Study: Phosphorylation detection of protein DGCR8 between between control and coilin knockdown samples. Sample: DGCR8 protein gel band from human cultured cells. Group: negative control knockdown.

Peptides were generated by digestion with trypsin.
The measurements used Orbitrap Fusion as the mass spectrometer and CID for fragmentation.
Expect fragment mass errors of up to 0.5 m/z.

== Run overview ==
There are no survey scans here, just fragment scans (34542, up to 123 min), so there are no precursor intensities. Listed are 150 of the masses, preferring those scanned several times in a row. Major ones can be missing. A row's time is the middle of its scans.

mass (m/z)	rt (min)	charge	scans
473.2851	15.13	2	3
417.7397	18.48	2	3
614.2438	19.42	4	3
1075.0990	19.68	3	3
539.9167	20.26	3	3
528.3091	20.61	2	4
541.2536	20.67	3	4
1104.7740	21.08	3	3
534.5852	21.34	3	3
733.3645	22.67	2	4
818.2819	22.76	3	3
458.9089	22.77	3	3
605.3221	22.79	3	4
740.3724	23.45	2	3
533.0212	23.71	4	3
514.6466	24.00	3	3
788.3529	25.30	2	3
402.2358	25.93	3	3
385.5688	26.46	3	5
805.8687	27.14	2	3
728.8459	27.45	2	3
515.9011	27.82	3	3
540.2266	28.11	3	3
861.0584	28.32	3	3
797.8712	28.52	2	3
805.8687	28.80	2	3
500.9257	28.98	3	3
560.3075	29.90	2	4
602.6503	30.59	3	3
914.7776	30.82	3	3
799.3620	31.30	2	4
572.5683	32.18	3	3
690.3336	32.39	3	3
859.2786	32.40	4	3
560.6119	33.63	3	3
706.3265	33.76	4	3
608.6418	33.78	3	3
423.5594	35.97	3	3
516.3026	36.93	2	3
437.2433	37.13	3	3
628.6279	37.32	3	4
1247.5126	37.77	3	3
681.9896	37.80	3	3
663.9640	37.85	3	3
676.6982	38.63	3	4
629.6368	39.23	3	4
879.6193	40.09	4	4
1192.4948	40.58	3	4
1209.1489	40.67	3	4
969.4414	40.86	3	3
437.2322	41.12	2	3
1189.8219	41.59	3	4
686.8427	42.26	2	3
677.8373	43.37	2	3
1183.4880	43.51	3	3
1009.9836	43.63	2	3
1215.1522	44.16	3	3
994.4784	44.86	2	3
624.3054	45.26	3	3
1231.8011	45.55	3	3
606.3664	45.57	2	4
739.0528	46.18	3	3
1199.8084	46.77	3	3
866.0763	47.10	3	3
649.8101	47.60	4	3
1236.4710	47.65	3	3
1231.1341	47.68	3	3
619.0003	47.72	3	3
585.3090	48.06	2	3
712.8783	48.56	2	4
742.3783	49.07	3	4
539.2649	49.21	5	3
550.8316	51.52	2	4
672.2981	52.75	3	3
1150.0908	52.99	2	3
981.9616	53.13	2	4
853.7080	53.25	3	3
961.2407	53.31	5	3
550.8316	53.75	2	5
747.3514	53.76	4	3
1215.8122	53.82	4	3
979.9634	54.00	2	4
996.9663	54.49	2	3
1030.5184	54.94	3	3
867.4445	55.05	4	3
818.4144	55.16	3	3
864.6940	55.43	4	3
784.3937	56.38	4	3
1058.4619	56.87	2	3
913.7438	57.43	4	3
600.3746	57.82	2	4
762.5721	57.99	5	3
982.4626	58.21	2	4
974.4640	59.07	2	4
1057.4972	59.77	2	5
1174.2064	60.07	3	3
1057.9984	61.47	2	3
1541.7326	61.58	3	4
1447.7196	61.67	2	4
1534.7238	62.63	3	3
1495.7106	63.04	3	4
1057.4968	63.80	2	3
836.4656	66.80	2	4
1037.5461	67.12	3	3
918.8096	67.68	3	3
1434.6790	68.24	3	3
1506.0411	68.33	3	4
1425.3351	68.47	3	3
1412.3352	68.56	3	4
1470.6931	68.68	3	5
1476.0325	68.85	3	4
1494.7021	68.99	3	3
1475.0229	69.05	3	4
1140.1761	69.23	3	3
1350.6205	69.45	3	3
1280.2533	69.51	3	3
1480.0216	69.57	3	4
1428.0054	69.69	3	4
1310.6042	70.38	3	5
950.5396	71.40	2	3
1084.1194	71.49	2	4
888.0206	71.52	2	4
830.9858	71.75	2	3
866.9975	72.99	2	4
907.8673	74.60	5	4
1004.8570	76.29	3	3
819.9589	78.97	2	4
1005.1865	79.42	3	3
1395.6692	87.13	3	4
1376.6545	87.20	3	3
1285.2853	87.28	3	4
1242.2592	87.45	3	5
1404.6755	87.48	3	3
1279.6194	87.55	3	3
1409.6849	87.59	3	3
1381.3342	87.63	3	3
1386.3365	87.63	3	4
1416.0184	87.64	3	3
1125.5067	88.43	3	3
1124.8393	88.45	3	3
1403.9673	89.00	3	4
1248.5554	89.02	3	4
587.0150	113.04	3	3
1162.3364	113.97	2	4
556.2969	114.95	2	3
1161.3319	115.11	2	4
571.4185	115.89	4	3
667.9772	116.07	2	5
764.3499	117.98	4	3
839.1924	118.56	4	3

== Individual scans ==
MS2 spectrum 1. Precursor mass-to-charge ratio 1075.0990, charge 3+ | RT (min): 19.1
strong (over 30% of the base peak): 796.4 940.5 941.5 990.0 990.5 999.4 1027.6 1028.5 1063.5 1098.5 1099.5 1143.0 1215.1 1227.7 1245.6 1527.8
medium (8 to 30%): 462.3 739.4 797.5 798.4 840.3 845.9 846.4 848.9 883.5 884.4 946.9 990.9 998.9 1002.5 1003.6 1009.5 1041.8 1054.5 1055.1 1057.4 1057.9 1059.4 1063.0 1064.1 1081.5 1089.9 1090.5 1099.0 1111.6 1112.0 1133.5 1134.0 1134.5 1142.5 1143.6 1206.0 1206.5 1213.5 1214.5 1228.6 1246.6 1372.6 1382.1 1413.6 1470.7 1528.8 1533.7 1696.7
Labelled peaks: 462.3 y6; 739.4 y9; 796.4 y10; 883.5 y11; 940.5 y12; 1027.6 y13; 1098.5 y14; 1227.7 y15; 1413.6 y17; 1470.7 y18; 1527.8 y19; 845.9 y20^2; 990.0 y24^2; 1111.6 y27^2; 1213.5 y29^2; 1002.5 b13; 1059.4 b14; 1245.6 b16; 1533.7 b20; 1696.7 b21; 848.9 b21^2; 998.9 b25^2; 1063.5 b26^2; 1099.0 b27^2; 1142.5 b28^2; 1214.5 b30^2; 1009.5 y13-18; 1081.5 y14-17; 1089.9 b27-18^2; 1133.5 b28-18^2; 1054.5 y25^2 or b26-18^2; 1372.6 b34-18^2 or b18-17; 797.5 y10 isotope; 941.5 y12 isotope; 1003.6 b13 isotope; 1028.5 y13 isotope; 1228.6 y15 isotope; 1246.6 b16 isotope; 1528.8 y19 isotope
Proposed peptide: GGSGGSHGGGSGFGGESGGSYGGGEEASGSGGGYGGGSGK (prob. 90%)
Protein: Keratin, type I cytoskeletal 9 (KRT9, P35527) (or a close relative), a common contaminant

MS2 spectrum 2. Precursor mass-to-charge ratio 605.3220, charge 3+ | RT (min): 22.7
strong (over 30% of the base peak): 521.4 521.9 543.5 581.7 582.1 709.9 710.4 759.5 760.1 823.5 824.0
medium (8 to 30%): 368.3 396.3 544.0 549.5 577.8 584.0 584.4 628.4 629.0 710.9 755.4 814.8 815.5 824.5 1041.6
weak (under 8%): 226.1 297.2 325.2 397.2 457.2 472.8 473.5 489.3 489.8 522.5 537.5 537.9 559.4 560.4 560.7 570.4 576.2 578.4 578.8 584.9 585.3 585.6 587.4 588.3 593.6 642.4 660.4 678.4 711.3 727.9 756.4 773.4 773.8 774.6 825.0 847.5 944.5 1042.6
Labelled peaks: 847.5 y7; 944.5 y8; 472.8 y8^2; 1041.6 y9; 521.4 y9^2; 577.8 y10^2; 628.4 y11^2; 709.9 y12^2; 759.5 y13^2; 823.5 y14^2; 549.5 y14^3; 581.7 y15^3; 297.2 b3; 396.3 b4; 559.4 b5; 660.4 b6; 773.4 b7; 642.4 b6-18; 755.4 b7-18; 368.3 a4; 814.8 y14-18^2 or y14-17^2; 397.2 b4 isotope; 1042.6 y9 isotope
Proposed peptide: APQVYTIPPPKEQM[+15.9949]AK (prob. 99%)

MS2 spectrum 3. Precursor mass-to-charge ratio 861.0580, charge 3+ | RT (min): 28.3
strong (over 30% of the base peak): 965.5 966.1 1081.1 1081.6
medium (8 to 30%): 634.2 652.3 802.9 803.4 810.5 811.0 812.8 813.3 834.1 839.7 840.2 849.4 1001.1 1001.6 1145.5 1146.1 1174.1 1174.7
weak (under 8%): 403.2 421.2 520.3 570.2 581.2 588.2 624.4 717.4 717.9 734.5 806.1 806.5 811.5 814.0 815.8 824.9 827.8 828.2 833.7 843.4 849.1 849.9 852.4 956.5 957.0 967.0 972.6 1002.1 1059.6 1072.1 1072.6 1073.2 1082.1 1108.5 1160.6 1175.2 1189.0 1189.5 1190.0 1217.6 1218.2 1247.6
Labelled peaks: 520.3 y6; 734.5 y8; 972.6 y10; 1059.6 y11; 1247.6 y13; 624.4 y13^2; 810.5 y17^2; 965.5 y20^2; 1001.1 y21^2; 1081.1 y22^2; 1145.5 y23^2; 1174.1 y24^2; 421.2 b4; 581.2 b5; 652.3 b6; 403.2 b4-18; 634.2 b6-18
Proposed peptide: M[+15.9949]SGEC[+57.0215]APNVSVSVSTSHTTISGGGSR (prob. 99%)
Protein: Keratin, type II cytoskeletal 1 (KRT1, P04264) (or a close relative), a common contaminant

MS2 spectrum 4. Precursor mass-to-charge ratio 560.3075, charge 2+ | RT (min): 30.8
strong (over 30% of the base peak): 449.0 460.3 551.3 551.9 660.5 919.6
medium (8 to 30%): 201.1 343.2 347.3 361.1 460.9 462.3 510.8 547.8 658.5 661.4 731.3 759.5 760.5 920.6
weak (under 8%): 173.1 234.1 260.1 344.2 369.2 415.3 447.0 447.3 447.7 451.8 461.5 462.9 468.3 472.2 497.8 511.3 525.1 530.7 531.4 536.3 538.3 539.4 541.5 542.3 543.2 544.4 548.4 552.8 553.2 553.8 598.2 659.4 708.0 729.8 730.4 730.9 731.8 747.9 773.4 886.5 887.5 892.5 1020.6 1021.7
Labelled peaks: 234.1 y2; 347.3 y3; 462.3 y4; 660.5 y6; 759.5 y7; 919.6 y8; 1020.6 y9; 510.8 y9^2; 201.1 b2; 361.1 b3; 460.3 b4; 658.5 b6; 773.4 b7; 886.5 b8; 544.4 y5-17; 343.2 b3-18; 173.1 a2; 531.4 a5; 551.3 precursor-18^2; 659.4 b6 isotope; 661.4 y6 isotope; 760.5 y7 isotope; 887.5 b8 isotope; 920.6 y8 isotope
Proposed peptide: VTC[+57.0215]VVVDISK (prob. 99%)

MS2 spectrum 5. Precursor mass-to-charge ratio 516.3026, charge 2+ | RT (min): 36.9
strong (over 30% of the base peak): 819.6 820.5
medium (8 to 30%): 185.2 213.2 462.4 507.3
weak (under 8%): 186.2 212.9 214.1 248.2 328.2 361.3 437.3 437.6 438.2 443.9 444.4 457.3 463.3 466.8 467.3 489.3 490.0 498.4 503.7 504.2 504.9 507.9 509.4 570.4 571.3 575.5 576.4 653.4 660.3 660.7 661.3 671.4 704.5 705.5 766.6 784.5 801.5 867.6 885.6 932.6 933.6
Labelled peaks: 248.2 y2; 361.3 y3; 462.4 y4; 575.5 y5; 704.5 y6; 819.6 y7; 932.6 y8; 213.2 b2; 328.2 b3; 457.3 b4; 570.4 b5; 671.4 b6; 784.5 b7; 444.4 y4-18; 185.2 a2; 507.3 precursor-18^2; 463.3 y4 isotope; 571.3 b5 isotope; 576.4 y5 isotope; 705.5 y6 isotope; 820.5 y7 isotope; 933.6 y8 isotope
Proposed peptide: VLDELTLTK (prob. 99%)
Protein: Keratin, type I cytoskeletal 10 (KRT10, P13645) (or a close relative), a common contaminant

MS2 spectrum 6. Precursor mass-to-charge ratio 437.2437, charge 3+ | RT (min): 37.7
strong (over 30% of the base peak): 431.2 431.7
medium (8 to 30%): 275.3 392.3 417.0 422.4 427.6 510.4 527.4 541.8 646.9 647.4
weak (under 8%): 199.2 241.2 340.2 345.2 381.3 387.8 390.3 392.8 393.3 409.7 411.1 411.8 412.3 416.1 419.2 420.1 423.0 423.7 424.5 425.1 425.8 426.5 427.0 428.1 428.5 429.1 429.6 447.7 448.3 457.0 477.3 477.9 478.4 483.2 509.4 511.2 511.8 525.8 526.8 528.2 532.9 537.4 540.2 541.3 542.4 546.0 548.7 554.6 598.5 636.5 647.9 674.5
Labelled peaks: 275.3 y2; 390.3 y3; 537.4 y4; 636.5 y5; 392.3 y6^2; 527.4 b5; 674.5 b6; 431.7 precursor-18^3; 528.2 b5 isotope
Proposed peptide: QEVAVFVFDKK (prob. 99%)
Protein: SCY1-like protein 2 (SCYL2, Q6P3W7)

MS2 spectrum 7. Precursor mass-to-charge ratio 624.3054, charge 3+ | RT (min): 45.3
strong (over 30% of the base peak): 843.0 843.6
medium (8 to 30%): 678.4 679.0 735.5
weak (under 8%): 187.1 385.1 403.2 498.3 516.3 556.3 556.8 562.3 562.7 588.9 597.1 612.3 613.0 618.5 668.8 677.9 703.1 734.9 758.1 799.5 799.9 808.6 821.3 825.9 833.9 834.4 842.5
Labelled peaks: 678.4 y11^2; 734.9 y12^2; 799.5 y13^2; 843.0 y14^2; 403.2 b4; 516.3 b5; 498.3 b5-18
Proposed peptide: SVSELPIM[+15.9949]HQDWLN[+0.9840]GK (prob. 65%); or SVSELPIMH[+15.9949]QDWLN[+0.9840]GK (prob. 10%)

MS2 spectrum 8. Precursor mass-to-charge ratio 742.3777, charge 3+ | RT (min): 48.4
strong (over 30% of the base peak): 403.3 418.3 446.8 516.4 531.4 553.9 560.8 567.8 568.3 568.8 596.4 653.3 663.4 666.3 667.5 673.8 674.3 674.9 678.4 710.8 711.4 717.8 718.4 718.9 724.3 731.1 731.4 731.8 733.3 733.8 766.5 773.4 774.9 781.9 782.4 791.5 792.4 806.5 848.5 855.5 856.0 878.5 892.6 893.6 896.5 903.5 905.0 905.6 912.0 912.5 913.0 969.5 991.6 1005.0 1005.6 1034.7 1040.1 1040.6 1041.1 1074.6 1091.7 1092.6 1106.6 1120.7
Labelled peaks: 403.3 y4; 516.4 y5; 663.4 y6; 791.5 y7; 1034.7 y9; 1091.7 y10; 892.6 b8; 1005.6 b9; 567.8 b10^2; 596.4 b11^2; 653.3 b12^2; 855.5 b15^2; 912.0 b16^2; 1040.1 b19^2; 792.4 y7 isotope; 893.6 b8 isotope; 1092.6 y10 isotope
Proposed peptide: LGEHNIEVLEGNEQFINAAK (prob. 99%)
Protein: Serine protease 1 (PRSS1, P07477) (or a close relative)

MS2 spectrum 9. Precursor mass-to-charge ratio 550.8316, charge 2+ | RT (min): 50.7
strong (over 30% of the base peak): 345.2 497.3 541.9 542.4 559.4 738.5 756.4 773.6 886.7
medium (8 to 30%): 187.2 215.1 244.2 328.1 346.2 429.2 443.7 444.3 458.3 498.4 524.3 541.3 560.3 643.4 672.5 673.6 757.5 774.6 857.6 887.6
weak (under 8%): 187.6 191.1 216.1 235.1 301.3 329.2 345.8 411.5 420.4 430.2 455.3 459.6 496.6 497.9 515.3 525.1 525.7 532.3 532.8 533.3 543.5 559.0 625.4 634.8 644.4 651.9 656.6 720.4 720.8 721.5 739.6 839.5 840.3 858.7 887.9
Labelled peaks: 244.2 y2; 345.2 y3; 458.3 y4; 559.4 y5; 672.5 y6; 773.6 y7; 886.7 y8; 215.1 b2; 429.2 b4; 643.4 b6; 756.4 b7; 857.6 b8; 541.3 y5-18; 524.3 b5-18; 625.4 b6-18; 738.5 b7-18; 839.5 b8-18; 187.2 a2; 541.9 precursor-18^2; 430.2 b4 isotope; 525.1 b5-18 isotope; 560.3 y5 isotope; 644.4 b6 isotope; 673.6 y6 isotope; 739.6 b7-18 isotope; 757.5 b7 isotope; 774.6 y7 isotope; 858.7 b8 isotope; 887.6 y8 isotope
Proposed peptide: DVLTITLTPK (prob. 99%)

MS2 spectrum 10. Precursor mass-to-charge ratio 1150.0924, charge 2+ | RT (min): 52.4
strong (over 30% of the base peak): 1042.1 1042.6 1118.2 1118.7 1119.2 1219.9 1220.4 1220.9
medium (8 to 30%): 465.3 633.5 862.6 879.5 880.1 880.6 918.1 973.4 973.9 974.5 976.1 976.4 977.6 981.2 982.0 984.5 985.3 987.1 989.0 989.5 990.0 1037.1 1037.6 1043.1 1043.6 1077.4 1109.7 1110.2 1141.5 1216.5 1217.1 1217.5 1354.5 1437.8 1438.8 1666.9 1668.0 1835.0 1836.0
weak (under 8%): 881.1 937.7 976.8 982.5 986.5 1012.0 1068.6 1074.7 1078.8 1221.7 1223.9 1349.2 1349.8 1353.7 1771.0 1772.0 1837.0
Labelled peaks: 633.5 y5; 862.6 y7; 1835.0 y16; 918.1 y16^2; 986.5 y17^2; 1037.1 y18^2; 465.3 b4; 937.7 b8; 1437.8 b13; 1666.9 b15; 1077.4 b19^2; 976.4 b9-18; 1438.8 b13 isotope; 1668.0 b15 isotope; 1836.0 y16 isotope
Proposed peptide: IITHPNFNGNTLDNDIM[+15.9949]LIK (prob. 90%)
Protein: Trypsin (P00761, Sus scrofa), a common contaminant

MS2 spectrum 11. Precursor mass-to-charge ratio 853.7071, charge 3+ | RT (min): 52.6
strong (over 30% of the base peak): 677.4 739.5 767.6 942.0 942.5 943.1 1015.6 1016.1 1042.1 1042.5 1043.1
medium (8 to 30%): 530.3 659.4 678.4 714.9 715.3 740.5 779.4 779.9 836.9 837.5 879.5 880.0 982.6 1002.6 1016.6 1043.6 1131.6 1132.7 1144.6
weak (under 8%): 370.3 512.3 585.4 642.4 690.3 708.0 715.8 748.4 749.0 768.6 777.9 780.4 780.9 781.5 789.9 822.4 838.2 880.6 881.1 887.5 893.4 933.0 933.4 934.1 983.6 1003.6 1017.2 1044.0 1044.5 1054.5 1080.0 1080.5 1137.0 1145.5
Labelled peaks: 585.4 y5; 642.4 y6; 739.5 y7; 370.3 y7^2; 982.6 y10; 714.9 y14^2; 779.4 y15^2; 836.9 y16^2; 893.4 y17^2; 942.0 y18^2; 1015.6 y19^2; 1080.0 y20^2; 530.3 b5; 677.4 b6; 887.5 b8; 1002.6 b9; 1131.6 b10; 512.3 b5-18; 659.4 b6-18; 678.4 b6 isotope; 740.5 y7 isotope; 983.6 y10 isotope; 1003.6 b9 isotope; 1132.7 b10 isotope
Proposed peptide: SAELEFPLDEPDSM[+15.9949]GADPGPPDEK (prob. 90%)
Protein: Microprocessor complex subunit DGCR8 (DGCR8, Q8WYQ5)

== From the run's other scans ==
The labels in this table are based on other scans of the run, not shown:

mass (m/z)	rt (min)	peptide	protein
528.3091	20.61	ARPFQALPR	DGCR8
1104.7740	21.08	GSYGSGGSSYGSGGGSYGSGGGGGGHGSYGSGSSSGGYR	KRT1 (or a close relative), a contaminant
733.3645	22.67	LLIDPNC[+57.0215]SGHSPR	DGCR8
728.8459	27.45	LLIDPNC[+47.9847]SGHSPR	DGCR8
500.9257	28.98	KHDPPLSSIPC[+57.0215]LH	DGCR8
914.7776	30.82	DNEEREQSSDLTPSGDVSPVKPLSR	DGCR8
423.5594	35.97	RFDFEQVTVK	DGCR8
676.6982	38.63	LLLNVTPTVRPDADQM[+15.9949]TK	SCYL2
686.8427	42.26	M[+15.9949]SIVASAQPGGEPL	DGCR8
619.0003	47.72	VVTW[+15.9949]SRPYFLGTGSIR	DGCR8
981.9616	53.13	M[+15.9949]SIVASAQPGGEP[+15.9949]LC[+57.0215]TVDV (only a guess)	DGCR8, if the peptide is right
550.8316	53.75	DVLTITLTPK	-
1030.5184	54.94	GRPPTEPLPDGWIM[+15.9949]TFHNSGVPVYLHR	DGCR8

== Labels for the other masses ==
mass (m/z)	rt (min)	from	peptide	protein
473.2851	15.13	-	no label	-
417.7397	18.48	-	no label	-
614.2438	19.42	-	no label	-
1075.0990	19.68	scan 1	GGSGGSHGGGSGFGGESGGSYGGGEEASGSGGGYGGGSGK	KRT9 (or a close relative), a contaminant
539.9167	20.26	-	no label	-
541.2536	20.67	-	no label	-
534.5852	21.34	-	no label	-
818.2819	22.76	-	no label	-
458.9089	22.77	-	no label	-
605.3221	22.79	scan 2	APQVYTIPPPKEQM[+15.9949]AK	-
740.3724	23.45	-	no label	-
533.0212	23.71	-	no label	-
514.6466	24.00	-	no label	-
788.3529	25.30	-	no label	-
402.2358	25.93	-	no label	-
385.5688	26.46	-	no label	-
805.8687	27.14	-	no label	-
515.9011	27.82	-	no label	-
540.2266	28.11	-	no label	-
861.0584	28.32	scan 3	M[+15.9949]SGEC[+57.0215]APNVSVSVSTSHTTISGGGSR	KRT1 (or a close relative), a contaminant
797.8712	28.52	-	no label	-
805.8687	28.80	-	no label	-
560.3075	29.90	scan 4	VTC[+57.0215]VVVDISK	-
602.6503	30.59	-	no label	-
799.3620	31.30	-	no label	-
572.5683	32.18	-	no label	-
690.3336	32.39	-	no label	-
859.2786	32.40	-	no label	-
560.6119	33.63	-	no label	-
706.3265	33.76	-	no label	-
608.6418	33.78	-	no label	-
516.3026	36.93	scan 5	VLDELTLTK	KRT10 (or a close relative), a contaminant
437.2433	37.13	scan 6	QEVAVFVFDKK	SCYL2
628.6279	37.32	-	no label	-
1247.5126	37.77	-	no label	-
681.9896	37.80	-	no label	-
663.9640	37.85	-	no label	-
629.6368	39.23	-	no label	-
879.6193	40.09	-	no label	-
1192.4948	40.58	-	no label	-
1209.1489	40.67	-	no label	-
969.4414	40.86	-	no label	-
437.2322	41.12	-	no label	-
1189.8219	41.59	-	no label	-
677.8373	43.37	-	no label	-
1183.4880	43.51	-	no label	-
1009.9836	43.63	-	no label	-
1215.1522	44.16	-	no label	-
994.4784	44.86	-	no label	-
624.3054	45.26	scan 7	SVSELPIM[+15.9949]HQDWLN[+0.9840]GK (uncertain)	-
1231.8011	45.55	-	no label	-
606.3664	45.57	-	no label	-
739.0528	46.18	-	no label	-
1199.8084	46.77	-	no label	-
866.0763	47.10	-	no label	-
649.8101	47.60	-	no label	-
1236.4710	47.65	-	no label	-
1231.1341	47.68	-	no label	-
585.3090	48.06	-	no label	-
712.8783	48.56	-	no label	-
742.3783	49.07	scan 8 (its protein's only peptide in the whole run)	LGEHNIEVLEGNEQFINAAK	PRSS1 (or a close relative) (rests on one peptide)
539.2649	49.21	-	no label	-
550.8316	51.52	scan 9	DVLTITLTPK	-
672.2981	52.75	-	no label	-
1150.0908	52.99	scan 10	IITHPNFNGNTLDNDIM[+15.9949]LIK	Trypsin (P00761) of Sus scrofa, a contaminant
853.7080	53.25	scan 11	SAELEFPLDEPDSM[+15.9949]GADPGPPDEK	DGCR8
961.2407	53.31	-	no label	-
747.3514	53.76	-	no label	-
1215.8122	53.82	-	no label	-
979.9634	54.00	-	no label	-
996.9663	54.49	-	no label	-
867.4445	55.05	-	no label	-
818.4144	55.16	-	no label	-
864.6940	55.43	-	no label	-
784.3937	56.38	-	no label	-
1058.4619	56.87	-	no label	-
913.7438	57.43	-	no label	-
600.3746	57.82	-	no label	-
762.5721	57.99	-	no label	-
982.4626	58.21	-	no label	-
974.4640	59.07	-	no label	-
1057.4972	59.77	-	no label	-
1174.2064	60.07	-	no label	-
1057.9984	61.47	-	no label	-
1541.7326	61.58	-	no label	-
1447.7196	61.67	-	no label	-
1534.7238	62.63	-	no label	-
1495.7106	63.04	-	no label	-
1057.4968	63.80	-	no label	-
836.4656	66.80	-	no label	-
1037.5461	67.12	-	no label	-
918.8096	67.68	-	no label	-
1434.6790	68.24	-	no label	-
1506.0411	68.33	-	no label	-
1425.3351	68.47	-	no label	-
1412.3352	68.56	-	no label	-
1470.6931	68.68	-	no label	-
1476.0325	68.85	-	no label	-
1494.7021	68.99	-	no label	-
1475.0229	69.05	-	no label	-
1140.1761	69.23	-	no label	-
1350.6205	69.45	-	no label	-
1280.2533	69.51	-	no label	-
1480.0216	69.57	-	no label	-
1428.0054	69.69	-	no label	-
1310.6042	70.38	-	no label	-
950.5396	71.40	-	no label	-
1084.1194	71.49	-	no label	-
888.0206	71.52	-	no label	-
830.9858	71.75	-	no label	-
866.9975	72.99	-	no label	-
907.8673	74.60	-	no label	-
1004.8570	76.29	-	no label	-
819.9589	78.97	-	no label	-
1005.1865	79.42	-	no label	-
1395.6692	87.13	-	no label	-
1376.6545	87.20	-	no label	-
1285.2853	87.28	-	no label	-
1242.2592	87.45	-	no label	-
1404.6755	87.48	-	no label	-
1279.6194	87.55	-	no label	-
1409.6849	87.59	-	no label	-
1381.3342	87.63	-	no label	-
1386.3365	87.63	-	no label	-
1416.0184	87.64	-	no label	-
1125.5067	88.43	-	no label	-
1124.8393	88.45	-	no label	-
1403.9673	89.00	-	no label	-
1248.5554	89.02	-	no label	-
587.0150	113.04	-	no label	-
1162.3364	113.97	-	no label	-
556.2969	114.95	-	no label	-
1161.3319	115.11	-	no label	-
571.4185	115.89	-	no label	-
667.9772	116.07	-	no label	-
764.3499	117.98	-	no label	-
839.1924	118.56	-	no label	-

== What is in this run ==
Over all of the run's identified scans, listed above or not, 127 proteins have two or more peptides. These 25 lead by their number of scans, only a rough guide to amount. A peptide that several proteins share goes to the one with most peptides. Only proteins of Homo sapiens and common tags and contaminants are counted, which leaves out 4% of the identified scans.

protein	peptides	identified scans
Microprocessor complex subunit DGCR8 (DGCR8, Q8WYQ5)	118	1394
SCY1-like protein 2 (SCYL2, Q6P3W7)	39	116
Trypsin (P00761, Sus scrofa), a common contaminant	14	62
Keratin, type II cytoskeletal 1 (KRT1, P04264), a common contaminant	21	53
Keratin, type I cytoskeletal 10 (KRT10, P13645), a common contaminant	16	32
Exportin-1 (XPO1, O14980)	22	31
Kinesin-like protein KIF11 (KIF11, P52732)	21	29
Keratin, type I cytoskeletal 9 (KRT9, P35527), a common contaminant	15	26
Importin-8 (IPO8, O15397)	16	23
Isoleucine--tRNA ligase, cytoplasmic (IARS1, P41252)	18	19
Leucine--tRNA ligase, cytoplasmic (LARS1, Q9P2J5)	18	18
Myosin-9 (MYH9, P35579)	18	18
Keratin, type II cytoskeletal 2 epidermal (KRT2, P35908), a common contaminant	11	17
Heterogeneous nuclear ribonucleoprotein U (HNRNPU, Q00839)	9	17
Heat shock protein 105 kDa (HSPH1, Q92598)	15	16
Alpha-actinin-4 (ACTN4, O43707)	13	14
Filamin-A (FLNA, P21333)	12	14
Eukaryotic translation initiation factor 3 subunit C (EIF3C, Q99613)	9	13
Trifunctional purine biosynthetic protein adenosine-3 (GART, P22102)	11	12
Exportin-T (XPOT, O43592)	11	11
Importin-5 (IPO5, O00410)	10	11
Methionine--tRNA ligase, cytoplasmic (MARS1, P56192)	9	11
C-1-tetrahydrofolate synthase, cytoplasmic (MTHFD1, P11586)	9	11
Glutathione S-transferase class-mu 26 kDa isozyme (P08515, Schistosoma japonicum)	5	11
Eukaryotic translation initiation factor 3 subunit B (EIF3B, P55884)	10	10